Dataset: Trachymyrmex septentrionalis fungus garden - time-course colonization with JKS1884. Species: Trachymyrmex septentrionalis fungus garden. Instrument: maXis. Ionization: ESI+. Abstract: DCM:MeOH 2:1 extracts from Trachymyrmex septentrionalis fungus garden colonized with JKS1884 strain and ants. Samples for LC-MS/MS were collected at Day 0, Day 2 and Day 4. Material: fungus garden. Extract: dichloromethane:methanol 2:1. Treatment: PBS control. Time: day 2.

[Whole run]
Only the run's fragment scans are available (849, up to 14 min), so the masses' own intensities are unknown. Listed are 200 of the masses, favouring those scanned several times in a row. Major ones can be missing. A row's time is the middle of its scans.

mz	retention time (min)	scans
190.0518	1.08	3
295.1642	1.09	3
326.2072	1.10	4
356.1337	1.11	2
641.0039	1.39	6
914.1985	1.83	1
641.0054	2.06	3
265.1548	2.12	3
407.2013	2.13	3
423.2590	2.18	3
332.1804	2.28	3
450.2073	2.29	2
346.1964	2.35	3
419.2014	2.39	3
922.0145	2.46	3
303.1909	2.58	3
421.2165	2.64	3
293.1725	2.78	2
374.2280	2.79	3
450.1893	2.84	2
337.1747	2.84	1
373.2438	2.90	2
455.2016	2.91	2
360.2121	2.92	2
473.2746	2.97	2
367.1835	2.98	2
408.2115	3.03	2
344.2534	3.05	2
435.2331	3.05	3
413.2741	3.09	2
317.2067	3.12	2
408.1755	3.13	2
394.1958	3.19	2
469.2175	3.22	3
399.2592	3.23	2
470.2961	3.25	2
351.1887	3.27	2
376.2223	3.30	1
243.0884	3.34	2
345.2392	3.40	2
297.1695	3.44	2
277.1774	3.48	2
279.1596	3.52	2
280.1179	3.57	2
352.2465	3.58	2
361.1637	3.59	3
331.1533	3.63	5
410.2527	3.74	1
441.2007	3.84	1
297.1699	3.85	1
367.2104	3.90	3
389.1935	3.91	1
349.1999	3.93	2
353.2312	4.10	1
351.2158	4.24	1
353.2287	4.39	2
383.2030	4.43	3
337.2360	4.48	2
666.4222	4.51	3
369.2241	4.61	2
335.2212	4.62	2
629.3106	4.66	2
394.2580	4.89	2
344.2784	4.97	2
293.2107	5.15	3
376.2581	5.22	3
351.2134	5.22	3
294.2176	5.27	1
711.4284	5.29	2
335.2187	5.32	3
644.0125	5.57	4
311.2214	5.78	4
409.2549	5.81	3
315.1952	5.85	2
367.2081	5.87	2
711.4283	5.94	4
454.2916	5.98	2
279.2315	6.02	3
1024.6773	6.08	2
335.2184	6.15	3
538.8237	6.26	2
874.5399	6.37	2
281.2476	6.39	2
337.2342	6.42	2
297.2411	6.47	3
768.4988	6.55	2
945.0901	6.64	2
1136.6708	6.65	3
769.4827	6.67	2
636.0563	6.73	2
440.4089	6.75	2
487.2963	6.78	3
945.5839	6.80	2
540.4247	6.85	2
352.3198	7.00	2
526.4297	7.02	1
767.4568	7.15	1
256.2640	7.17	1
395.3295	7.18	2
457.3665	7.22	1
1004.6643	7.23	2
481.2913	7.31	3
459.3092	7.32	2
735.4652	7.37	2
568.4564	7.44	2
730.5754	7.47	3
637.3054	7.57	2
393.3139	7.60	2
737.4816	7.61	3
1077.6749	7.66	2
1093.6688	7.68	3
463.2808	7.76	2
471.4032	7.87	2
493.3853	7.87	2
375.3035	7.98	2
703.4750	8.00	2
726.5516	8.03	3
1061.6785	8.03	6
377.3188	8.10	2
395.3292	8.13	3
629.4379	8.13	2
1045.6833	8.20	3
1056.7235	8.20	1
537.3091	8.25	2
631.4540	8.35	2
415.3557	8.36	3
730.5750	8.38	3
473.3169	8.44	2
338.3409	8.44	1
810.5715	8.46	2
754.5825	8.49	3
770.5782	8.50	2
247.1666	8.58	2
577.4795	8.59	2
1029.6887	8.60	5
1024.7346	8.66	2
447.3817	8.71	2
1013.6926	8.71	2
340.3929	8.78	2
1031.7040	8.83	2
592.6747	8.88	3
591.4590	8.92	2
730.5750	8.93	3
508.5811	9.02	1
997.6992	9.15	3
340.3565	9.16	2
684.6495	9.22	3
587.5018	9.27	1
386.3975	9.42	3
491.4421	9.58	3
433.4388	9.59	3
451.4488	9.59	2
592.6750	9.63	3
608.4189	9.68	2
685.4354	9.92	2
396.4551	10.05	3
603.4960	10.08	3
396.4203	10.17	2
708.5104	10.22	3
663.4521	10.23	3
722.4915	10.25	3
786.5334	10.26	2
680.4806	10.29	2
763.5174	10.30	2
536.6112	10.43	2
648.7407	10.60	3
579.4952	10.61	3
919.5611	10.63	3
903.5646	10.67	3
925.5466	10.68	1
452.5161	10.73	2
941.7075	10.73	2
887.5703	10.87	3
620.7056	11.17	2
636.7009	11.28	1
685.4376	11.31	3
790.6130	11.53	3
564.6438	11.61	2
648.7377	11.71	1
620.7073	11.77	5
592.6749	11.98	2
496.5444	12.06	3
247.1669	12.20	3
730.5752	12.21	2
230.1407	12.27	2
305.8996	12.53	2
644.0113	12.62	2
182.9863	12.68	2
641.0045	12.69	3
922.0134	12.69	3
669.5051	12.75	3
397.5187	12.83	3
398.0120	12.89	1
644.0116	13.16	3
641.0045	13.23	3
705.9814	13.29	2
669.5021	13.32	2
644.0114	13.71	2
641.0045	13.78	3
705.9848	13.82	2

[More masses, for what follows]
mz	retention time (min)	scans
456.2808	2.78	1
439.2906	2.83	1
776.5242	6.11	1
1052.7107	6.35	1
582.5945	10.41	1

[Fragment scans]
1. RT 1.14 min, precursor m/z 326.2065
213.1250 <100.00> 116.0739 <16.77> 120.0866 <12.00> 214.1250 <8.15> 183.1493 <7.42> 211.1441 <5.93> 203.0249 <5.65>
Ion C16H28N3O4+, likely [M+H]+ of C16H27N3O4; structure open. Confidence 0.94.
Chance of each structure for C16H27N3O4 [M+H]+: Ile-Pro-Pro, CCC(C)C(N)C(=O)N1CCCC1C(=O)N1CCCC1C(=O)O: 0.38; Leu-Pro-Pro, CC(C)CC(N)C(=O)N1CCCC1C(=O)N1CCCC1C(=O)O: 0.26; other: 0.36
Peak assignments: 214.1250 C14H16NO+; 213.1250 C10H17N2O3+; 211.1441 C11H19N2O2+; 183.1493 C10H19N2O+

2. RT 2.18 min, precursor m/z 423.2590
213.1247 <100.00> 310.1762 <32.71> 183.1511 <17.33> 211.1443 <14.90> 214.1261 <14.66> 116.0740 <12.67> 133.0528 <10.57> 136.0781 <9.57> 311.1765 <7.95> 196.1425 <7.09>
Ion C21H35N4O5+, likely [M+H]+ of C21H34N4O5; structure open. Confidence 0.95. Class: Polypeptides.
Chance of each structure for C21H34N4O5 [M+H]+: CC(C)CC(N)C(=O)N1CCCC1C(=O)N1CCCC1C(=O)N1CCCC1C(=O)O (in silico): 0.10; CCC(C)C(N)C(=O)N1CCCC1C(=O)N1CCCC1C(=O)N1CCCC1C(=O)O (in silico): 0.09; other: 0.81
Peak assignments: 311.1765 C19H23N2O2+; 310.1762 C15H24N3O4+; 213.1247 C10H17N2O3+; 211.1443 C11H19N2O2+; 183.1511 C10H19N2O+; 133.0528 C8H7NO+•

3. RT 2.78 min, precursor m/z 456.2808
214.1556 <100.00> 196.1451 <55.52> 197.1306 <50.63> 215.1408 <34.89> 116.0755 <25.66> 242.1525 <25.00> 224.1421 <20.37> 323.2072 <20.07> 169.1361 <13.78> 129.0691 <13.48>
Tentatively Gln-Leu-Val-Pro, CC(C)CC(NC(=O)C(N)CCC(N)=O)C(=O)NC(C(=O)N1CCCC1C(=O)O)C(C)C or a related isomer (C21H37N5O6, [M+H]+). Confidence 0.51. Class: Carboxylic acids and derivatives.
Chance of each structure for C21H37N5O6 [M+H]+: Gln-Leu-Val-Pro, CC(C)CC(NC(=O)C(N)CCC(N)=O)C(=O)NC(C(=O)N1CCCC1C(=O)O)C(C)C: 0.23; CCC(C)C(NC(=O)C(N)CCC(N)=O)C(=O)NC(C(=O)N1CCCC1C(=O)O)C(C)C (in silico): 0.06; other: 0.71
Peak assignments: 215.1408 C10H19N2O3+; 214.1556 C10H20N3O2+; 197.1306 C10H17N2O2+; 196.1451 C10H18N3O+

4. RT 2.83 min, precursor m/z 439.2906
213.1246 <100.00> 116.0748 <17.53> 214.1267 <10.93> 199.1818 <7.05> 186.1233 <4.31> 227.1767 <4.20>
Tentatively CCC(C)C(N)C(=O)NC(CC(C)C)C(=O)N1CCCC1C(=O)N1CCCC1C(=O)O or a related isomer (C22H38N4O5, [M+H]+). Confidence 0.51. Class: Polypeptides.
Chance of each structure for C22H38N4O5 [M+H]+: CCC(C)C(N)C(=O)NC(CC(C)C)C(=O)N1CCCC1C(=O)N1CCCC1C(=O)O: 0.15; CCC(C)C(NC(=O)C(N)CC(C)C)C(=O)N1CCCC1C(=O)N1CCCC1C(=O)O (in silico): 0.06; CC(C)CC(N)C(=O)NC(CC(C)C)C(=O)N1CCCC1C(=O)N1CCCC1C(=O)O (in silico): 0.05; CCC(C)C(N)C(=O)NC(C(=O)N1CCCC1C(=O)N1CCCC1C(=O)O)C(C)CC (in silico): 0.04; other: 0.70
Peak assignments: 227.1767 C12H23N2O2+; 213.1246 C10H17N2O3+; 199.1818 C11H23N2O+

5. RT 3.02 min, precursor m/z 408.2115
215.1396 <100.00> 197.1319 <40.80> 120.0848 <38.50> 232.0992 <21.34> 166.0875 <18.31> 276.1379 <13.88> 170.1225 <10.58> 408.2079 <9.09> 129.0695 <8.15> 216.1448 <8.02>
Tentatively Glu-Ile-Phe, CCC(C)C(NC(=O)C(N)CCC(=O)O)C(=O)NC(Cc1ccccc1)C(=O)O or a related isomer (C20H29N3O6, [M+H]+). Confidence 0.52. Class: Polypeptides.
Chance of each structure for C20H29N3O6 [M+H]+: Glu-Ile-Phe, CCC(C)C(NC(=O)C(N)CCC(=O)O)C(=O)NC(Cc1ccccc1)C(=O)O: 0.23; Glu-Leu-Phe, CC(C)CC(NC(=O)C(N)CCC(=O)O)C(=O)NC(Cc1ccccc1)C(=O)O: 0.05; other: 0.72
Peak assignments: 276.1379 C19H18NO+; 232.0992 C13H14NO3+; 215.1396 C10H19N2O3+; 166.0875 C9H12NO2+; 129.0695 C10H9+

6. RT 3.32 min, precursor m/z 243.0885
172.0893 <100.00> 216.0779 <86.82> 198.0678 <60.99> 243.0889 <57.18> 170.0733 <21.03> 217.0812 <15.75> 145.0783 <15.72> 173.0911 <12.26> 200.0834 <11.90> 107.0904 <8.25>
[M+H]+ of lumichrome (C12H10N4O2); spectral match. Cc1cc2nc3nc(O)nc(O)c3nc2cc1C. Class: Organoheterocyclic compounds / Pteridines and derivatives.
Peak assignments: 243.0889 C12H11N4O2+ precursor; 216.0779 C11H10N3O2+ loss of HCN; 200.0834 C11H10N3O+ loss of HNCO; 198.0678 C11H8N3O+ loss of CH3NO

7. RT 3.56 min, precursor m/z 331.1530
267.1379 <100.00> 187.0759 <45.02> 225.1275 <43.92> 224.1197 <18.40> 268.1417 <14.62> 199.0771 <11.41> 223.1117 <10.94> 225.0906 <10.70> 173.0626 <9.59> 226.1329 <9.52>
Ion C19H23O5+, likely [M+H]+ of C19H22O5; structure open. Confidence 0.98.
Peak assignments: 267.1379 C18H19O2+ loss of CH2O2 + H2O; 225.1275 C16H17O+; 224.1197 C16H16O+•; 223.1117 C16H15O+; 199.0771 C13H11O2+; 187.0759 C12H11O2+

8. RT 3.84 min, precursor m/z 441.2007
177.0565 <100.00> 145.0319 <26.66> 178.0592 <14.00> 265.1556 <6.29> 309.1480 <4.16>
Tentatively Diferuloyl putrescine, COc1cc(C=CC(=O)NCCCCNC(=O)C=Cc2ccc(O)c(OC)c2)ccc1O (C24H28N2O6, [M+H]+). Confidence 0.50.
Chance of each structure for C24H28N2O6 [M+H]+: Diferuloyl putrescine, COc1cc(C=CC(=O)NCCCCNC(=O)C=Cc2ccc(O)c(OC)c2)ccc1O: 0.50; COc1cc(C=CC(=O)N(CCCCN)C(=O)C=Cc2ccc(O)c(OC)c2)ccc1O: 0.12; COc1cc(C=CC(=O)C(N)CCC(N)C(=O)C=Cc2ccc(O)c(OC)c2)ccc1O: 0.04; other: 0.34
Peak assignments: 265.1556 C14H21N2O3+; 177.0565 C10H9O3+

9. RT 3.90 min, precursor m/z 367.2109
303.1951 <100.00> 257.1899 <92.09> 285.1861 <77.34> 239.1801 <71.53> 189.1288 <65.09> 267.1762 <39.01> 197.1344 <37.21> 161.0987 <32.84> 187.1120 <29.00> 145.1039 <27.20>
Ion C20H31O6+, likely [M+H]+ of C20H30O6; structure open. Confidence 0.98.
Peak assignments: 303.1951 C19H27O3+ loss of CH2O2 + H2O; 285.1861 C19H25O2+; 267.1762 C19H23O+; 257.1899 C18H25O+; 239.1801 C18H23+; 197.1344 C15H17+; 189.1288 C13H17O+; 187.1120 C13H15O+

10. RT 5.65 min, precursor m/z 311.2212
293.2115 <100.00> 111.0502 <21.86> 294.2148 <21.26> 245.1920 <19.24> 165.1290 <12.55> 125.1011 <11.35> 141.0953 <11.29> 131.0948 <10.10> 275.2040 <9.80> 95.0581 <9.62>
Ion C18H31O4+, likely [M+H]+ of C18H30O4; structure open. Confidence 0.81.
Peak assignments: 293.2115 C18H29O3+ loss of H2O; 245.1920 C17H25O+; 165.1290 C11H17O+

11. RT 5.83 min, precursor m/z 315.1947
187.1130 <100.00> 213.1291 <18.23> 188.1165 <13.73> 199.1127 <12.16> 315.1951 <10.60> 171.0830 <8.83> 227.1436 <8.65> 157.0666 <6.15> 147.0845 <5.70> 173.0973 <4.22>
[M+H]+ of 1,4a-dimethyl-9-oxo-7-propan-2-yl-3,4,10,10a-tetrahydro-2H-phenanthrene-1-carboxylic acid (C20H26O3); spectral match. c1c(C(C)C)ccc2c1C(=O)CC1C(C)(C(=O)O)CCCC21C. Class: Lipids and lipid-like molecules > Prenol lipids.
Peak assignments: 315.1951 C20H27O3+ precursor; 227.1436 C16H19O+ loss of C4H8O2; 213.1291 C15H17O+; 199.1127 C14H15O+; 187.1130 C13H15O+; 173.0973 C12H13O+; 157.0666 C11H9O+

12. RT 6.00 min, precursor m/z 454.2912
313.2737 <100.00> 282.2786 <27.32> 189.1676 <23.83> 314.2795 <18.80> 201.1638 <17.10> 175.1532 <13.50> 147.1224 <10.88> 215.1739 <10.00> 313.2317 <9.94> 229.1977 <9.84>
Lipid: LPE 16:0 (C21H44NO7P, [M+H]+).
Peak assignments: 313.2737 C19H37O3+; 229.1977 C17H25+; 201.1638 C15H21+

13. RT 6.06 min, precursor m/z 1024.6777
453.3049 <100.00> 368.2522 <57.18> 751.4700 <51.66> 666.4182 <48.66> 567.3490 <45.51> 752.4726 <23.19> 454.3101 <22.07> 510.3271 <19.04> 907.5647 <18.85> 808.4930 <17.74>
[M+H]+ of C49H89N11O12; probably Hypocrin NPDG D, CCCCCCCC(=O)NC(C)(C)C(=O)NCC(=O)NC(C(=O)NC(C)(C)C(=O)NCC(=O)NCC(=O)NC(C(=O)NC(C)(C)C(=O)NCC(=O)NC(C(=O)NC(CO)CC(C)C)C(C)C)C(C)C)C(C)C or a near isomer. Confidence 0.75.
Peak assignments: 907.5647 C43H75N10O11+

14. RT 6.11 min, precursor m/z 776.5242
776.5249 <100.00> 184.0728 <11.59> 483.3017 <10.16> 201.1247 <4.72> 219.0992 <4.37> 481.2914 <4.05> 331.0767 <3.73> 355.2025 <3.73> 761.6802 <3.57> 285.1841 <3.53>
phosphatidylcholine; PC 36:7; C44H74NO8P; [M+H]+.
Peak assignments: 776.5249 C44H75NO8P+ precursor; 285.1841 C12H30O5P+

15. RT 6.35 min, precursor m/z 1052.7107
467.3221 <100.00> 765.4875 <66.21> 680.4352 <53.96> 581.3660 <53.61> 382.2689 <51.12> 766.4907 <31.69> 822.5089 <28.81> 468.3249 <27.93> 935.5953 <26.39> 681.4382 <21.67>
Tentatively CCCCCCCC(=O)NC(C)(CC)C(=O)NCC(=O)NC(C(=O)NC(C)(C)C(=O)NCC(=O)NCC(=O)NC(C(=O)NC(C)(C)C(=O)NCC(=O)NC(C(=O)NC(CO)CC(C)C)C(C)CC)C(C)C)C(C)C or a related isomer (C51H93N11O12, [M+H]+). Confidence 0.52. Class: Polypeptides.
Chance of each structure for C51H93N11O12 [M+H]+: CCCCCCCC(=O)NC(C)(CC)C(=O)NCC(=O)NC(C(=O)NC(C)(C)C(=O)NCC(=O)NCC(=O)NC(C(=O)NC(C)(C)C(=O)NCC(=O)NC(C(=O)NC(CO)CC(C)C)C(C)CC)C(C)C)C(C)C: 0.31; Hypocrin NPDG G, CCCCCCCC(=O)NC(C)(C)C(=O)NCC(=O)NC(CC(C)C)C(=O)NC(C)(C)C(=O)NCC(=O)NCC(=O)NC(C(=O)NC(C)(C)C(=O)NCC(=O)NC(C(=O)NC(CO)CC(C)C)C(C)CC)C(C)C: 0.04; other: 0.65
Peak assignments: 935.5953 C45H79N10O11+

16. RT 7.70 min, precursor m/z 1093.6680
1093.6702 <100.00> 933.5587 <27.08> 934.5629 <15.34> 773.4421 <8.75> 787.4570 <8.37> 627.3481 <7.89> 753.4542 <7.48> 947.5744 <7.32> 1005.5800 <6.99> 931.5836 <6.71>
Tentatively the lipid PI 52:10 (C61H99O13P, [M+Na]+). This ion alone may not settle the call. Confidence 0.53.
Peak assignments: 1093.6702 C61H99NaO13P+ precursor; 947.5744 C52H84O13P+; 933.5587 C51H82O13P+; 931.5836 C54H85NaO9P+

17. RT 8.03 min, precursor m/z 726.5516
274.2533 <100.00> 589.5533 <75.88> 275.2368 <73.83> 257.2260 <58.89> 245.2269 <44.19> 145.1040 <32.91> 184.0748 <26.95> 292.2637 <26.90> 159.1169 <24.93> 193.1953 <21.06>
Probably HexCer 35:3;O3, C41H75NO9, as [M+H]+. Confidence 0.80.
Peak assignments: 292.2637 C19H34NO+; 275.2368 C19H31O+; 274.2533 C19H32N+; 257.2260 C19H29+; 245.2269 C18H29+; 193.1953 C14H25+; 159.1169 C12H15+

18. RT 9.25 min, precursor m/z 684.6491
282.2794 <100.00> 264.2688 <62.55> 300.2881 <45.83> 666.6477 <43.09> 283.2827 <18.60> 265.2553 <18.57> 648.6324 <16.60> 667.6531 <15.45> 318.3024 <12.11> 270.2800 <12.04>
Tentatively the lipid Cer 42:0;O4 (C42H85NO5, [M+H]+). Confidence 0.52.
Peak assignments: 648.6324 C42H82NO3+ loss of 2 H2O; 318.3024 C18H40NO3+; 282.2794 C18H36NO+; 270.2800 C17H36NO+; 265.2553 C18H33O+; 264.2688 C18H34N+

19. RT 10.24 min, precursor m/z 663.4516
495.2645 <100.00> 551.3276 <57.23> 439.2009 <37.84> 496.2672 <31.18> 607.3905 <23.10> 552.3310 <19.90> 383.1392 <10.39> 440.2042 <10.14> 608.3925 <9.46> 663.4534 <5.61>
C42H63O4P, seen as [M+H]+. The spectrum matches Tris(2,4-di-tert-butylphenyl)phosphate, CC(C)(C)c1ccc(OP(=O)(Oc2ccc(C(C)(C)C)cc2C(C)(C)C)Oc2ccc(C(C)(C)C)cc2C(C)(C)C)c(C(C)(C)C)c1 (MSI level 2). Compound class: Organic phosphoric acids and derivatives.
Peak assignments: 663.4534 C42H64O4P+ precursor; 607.3905 C38H56O4P+ loss of C4H8; 551.3276 C34H48O4P+

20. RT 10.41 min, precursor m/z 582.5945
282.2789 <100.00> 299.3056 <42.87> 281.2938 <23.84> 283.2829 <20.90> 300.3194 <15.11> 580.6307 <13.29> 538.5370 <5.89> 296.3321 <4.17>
Tentatively N-[2-(hexadecanoylamino)ethyl]octadecanamide, CCCCCCCCCCCCCCCCCC(=O)NCCNC(=O)CCCCCCCCCCCCCCC or a related isomer (C36H72N2O2, [M+NH4]+). A better scan would help confirm this. Confidence 0.63.
Peak assignments: 538.5370 C33H68N3O2+ loss of C3H8; 299.3056 C18H39N2O+; 296.3321 C20H42N+; 282.2789 C18H36NO+

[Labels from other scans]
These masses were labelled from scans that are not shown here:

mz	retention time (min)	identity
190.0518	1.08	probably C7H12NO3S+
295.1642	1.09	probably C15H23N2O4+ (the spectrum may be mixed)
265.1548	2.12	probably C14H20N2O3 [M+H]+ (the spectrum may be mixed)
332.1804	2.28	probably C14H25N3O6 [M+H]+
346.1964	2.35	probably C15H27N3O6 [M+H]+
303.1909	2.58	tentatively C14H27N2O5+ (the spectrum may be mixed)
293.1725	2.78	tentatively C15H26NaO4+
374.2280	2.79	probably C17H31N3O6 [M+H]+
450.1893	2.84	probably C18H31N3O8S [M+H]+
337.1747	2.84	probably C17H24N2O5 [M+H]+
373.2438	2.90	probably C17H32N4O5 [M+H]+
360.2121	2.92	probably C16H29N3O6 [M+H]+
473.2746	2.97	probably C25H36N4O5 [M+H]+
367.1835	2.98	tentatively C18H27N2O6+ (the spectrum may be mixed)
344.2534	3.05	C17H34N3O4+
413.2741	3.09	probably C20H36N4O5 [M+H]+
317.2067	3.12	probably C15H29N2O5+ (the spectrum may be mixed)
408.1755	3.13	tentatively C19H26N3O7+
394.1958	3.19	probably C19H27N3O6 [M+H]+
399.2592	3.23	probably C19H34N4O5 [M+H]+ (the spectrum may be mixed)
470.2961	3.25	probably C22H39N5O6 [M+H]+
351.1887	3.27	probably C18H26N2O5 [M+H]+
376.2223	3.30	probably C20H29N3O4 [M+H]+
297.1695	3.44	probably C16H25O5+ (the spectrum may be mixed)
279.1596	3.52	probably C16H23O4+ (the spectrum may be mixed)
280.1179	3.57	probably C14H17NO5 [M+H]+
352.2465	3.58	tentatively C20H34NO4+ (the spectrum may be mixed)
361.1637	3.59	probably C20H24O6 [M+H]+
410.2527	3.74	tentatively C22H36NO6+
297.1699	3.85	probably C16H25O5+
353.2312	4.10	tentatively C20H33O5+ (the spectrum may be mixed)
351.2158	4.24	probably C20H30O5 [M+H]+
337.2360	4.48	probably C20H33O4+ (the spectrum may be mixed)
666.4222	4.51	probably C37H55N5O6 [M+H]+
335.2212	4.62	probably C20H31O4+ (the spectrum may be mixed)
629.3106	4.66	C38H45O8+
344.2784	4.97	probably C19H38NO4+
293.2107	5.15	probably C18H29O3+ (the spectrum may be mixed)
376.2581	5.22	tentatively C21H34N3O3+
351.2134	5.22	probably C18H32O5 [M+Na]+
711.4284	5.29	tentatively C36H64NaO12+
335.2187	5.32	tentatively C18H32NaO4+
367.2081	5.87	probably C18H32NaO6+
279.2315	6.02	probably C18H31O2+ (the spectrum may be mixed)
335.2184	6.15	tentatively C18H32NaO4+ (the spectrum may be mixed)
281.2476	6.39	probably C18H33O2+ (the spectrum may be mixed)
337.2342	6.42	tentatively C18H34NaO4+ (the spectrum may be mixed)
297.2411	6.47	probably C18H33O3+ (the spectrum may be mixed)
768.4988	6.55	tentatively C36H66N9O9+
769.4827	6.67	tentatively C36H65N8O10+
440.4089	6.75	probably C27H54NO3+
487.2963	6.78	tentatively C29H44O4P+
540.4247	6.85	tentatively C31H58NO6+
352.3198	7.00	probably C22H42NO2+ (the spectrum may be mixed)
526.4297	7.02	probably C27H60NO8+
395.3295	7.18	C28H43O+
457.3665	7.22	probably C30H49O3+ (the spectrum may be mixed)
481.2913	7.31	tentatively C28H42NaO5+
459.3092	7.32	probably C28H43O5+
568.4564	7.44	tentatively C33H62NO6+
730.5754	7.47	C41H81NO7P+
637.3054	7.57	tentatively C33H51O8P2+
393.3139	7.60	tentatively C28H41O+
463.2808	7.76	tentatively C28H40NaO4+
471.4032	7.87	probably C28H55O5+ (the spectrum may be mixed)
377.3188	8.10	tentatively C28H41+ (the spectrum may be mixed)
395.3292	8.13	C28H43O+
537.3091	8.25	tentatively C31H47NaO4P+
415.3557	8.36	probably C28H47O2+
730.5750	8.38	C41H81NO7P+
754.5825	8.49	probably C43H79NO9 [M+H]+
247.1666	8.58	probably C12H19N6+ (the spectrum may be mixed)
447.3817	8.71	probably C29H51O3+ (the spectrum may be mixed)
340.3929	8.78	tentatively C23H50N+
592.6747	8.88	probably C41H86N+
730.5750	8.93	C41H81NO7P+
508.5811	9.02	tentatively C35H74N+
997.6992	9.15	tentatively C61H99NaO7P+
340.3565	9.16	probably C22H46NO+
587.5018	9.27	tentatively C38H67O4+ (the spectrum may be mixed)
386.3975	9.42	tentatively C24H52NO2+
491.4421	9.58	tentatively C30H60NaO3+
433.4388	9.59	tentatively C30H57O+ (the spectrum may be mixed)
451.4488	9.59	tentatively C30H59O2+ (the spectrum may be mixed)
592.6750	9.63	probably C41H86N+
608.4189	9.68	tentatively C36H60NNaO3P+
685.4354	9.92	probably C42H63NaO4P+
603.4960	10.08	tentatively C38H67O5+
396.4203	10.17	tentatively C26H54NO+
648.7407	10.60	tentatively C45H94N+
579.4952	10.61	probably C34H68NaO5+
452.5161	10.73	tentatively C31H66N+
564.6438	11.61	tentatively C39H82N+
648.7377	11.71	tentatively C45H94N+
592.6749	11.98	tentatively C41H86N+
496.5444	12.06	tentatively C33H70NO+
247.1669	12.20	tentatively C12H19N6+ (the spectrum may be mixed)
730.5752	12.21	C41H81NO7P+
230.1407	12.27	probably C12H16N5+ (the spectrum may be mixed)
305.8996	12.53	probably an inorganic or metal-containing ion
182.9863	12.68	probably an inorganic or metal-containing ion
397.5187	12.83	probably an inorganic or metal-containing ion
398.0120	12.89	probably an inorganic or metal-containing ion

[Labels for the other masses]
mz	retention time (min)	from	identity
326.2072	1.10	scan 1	probably C16H27N3O4 [M+H]+
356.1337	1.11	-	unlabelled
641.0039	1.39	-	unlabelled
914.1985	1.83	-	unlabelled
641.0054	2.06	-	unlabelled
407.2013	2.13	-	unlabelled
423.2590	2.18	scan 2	probably C21H34N4O5 [M+H]+
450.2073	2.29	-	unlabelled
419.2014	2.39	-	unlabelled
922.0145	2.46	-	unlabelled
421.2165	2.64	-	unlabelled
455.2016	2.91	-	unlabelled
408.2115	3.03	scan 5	tentatively Glu-Ile-Phe or an isomer, C20H29N3O6 [M+H]+
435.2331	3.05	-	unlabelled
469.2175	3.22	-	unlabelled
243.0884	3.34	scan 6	putatively lumichrome, C12H10N4O2 [M+H]+
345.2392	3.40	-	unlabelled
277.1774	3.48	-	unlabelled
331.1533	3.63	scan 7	probably C19H22O5 [M+H]+
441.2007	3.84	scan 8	tentatively Diferuloyl putrescine, C24H28N2O6 [M+H]+
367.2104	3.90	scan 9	probably C20H30O6 [M+H]+
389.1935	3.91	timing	probably [M+Na]+ of the molecule that gives 367.2104 (C20H30O6)
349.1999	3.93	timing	probably [M+H-H2O]+ of the molecule that gives 367.2104 (C20H30O6)
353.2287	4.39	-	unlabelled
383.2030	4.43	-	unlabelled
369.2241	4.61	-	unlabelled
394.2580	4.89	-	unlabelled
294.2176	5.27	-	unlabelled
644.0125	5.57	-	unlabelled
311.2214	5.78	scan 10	probably C18H30O4 [M+H]+
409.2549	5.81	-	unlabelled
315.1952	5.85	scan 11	putatively 1,4a-dimethyl-9-oxo-7-propan-2-yl-3,4,10,10a-tetrahydro-2H-phenanthrene-1-carboxylic acid, C20H26O3 [M+H]+
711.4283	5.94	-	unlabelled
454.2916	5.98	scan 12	LPE 16:0, C21H44NO7P [M+H]+
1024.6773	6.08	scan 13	likely Hypocrin NPDG D or an isomer, C49H89N11O12 [M+H]+
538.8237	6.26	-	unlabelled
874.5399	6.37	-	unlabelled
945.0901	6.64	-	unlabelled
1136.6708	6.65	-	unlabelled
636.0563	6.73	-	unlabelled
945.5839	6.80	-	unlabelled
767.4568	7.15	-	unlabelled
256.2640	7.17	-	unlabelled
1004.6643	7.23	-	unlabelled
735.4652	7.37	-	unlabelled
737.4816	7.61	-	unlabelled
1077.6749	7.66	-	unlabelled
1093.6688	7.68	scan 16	tentatively PI 52:10, C61H99O13P [M+Na]+
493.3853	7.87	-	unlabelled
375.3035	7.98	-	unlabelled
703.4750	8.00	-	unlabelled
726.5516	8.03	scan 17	likely HexCer 35:3;O3, C41H75NO9 [M+H]+
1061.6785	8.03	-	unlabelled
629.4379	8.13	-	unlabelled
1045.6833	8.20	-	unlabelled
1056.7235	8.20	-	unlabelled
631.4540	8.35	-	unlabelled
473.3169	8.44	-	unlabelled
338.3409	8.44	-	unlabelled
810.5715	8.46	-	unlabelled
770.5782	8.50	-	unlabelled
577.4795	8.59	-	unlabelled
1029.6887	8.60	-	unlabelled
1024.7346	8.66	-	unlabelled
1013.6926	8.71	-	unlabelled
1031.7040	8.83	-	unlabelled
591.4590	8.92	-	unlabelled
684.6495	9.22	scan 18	tentatively Cer 42:0;O4, C42H85NO5 [M+H]+
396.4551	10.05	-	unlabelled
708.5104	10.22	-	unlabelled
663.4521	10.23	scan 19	putatively Tris(2,4-di-tert-butylphenyl)phosphate, C42H63O4P [M+H]+, usually a lab contaminant
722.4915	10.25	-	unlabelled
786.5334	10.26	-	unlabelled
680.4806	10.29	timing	probably [M+NH4]+ of the molecule that gives 663.4521 (putatively Tris(2,4-di-tert-butylphenyl)phosphate), usually a lab contaminant
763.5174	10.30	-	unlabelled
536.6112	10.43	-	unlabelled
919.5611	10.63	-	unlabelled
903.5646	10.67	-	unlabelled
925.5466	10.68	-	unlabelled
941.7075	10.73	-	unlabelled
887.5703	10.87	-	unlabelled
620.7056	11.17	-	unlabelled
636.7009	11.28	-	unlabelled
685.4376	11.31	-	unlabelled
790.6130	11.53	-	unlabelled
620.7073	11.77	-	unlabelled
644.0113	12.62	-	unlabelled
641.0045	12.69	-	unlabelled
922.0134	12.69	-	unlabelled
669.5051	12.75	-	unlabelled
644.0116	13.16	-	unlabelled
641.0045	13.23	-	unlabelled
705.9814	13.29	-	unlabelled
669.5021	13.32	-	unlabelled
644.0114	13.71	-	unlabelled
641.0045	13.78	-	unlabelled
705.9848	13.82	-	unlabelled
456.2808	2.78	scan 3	tentatively Gln-Leu-Val-Pro or an isomer, C21H37N5O6 [M+H]+
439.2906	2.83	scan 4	tentatively CCC(C)C(N)C(=O)NC(CC(C)C)C(=O)N1CCCC1C(=O)N1CCCC1C(=O)O or an isomer, C22H38N4O5 [M+H]+
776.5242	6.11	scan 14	PC 36:7, C44H74NO8P [M+H]+
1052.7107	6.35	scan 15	tentatively CCCCCCCC(=O)NC(C)(CC)C(=O)NCC(=O)NC(C(=O)NC(C)(C)C(=O)NCC(=O)NCC(=O)NC(C(=O)NC(C)(C)C(=O)NCC(=O)NC(C(=O)NC(CO)CC(C)C)C(C)CC)C(C)C)C(C)C or an isomer, C51H93N11O12 [M+H]+
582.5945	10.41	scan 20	tentatively N-[2-(hexadecanoylamino)ethyl]octadecanamide or an isomer, C36H72N2O2 [M+NH4]+, usually a lab contaminant

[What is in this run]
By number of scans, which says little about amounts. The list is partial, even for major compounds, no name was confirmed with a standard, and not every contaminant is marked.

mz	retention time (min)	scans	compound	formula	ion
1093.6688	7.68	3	tentatively PI 52:10	C61H99O13P	[M+Na]+
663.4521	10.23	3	putatively Tris(2,4-di-tert-butylphenyl)phosphate, usually a lab contaminant	C42H63O4P	[M+H]+
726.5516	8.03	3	likely HexCer 35:3;O3	C41H75NO9	[M+H]+
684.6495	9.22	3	tentatively Cer 42:0;O4	C42H85NO5	[M+H]+
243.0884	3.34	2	putatively lumichrome	C12H10N4O2	[M+H]+
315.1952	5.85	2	putatively 1,4a-dimethyl-9-oxo-7-propan-2-yl-3,4,10,10a-tetrahydro-2H-phenanthrene-1-carboxylic acid	C20H26O3	[M+H]+
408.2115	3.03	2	tentatively Glu-Ile-Phe or an isomer	C20H29N3O6	[M+H]+
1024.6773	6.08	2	likely Hypocrin NPDG D or an isomer	C49H89N11O12	[M+H]+
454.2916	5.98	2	LPE 16:0	C21H44NO7P	[M+H]+
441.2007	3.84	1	tentatively Diferuloyl putrescine	C24H28N2O6	[M+H]+
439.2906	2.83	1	tentatively CCC(C)C(N)C(=O)NC(CC(C)C)C(=O)N1CCCC1C(=O)N1CCCC1C(=O)O or an isomer	C22H38N4O5	[M+H]+
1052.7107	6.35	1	tentatively CCCCCCCC(=O)NC(C)(CC)C(=O)NCC(=O)NC(C(=O)NC(C)(C)C(=O)NCC(=O)NCC(=O)NC(C(=O)NC(C)(C)C(=O)NCC(=O)NC(C(=O)NC(CO)CC(C)C)C(C)CC)C(C)C)C(C)C or an isomer	C51H93N11O12	[M+H]+
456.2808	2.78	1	tentatively Gln-Leu-Val-Pro or an isomer	C21H37N5O6	[M+H]+
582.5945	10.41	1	tentatively N-[2-(hexadecanoylamino)ethyl]octadecanamide or an isomer, usually a lab contaminant	C36H72N2O2	[M+NH4]+
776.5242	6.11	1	PC 36:7	C44H74NO8P	[M+H]+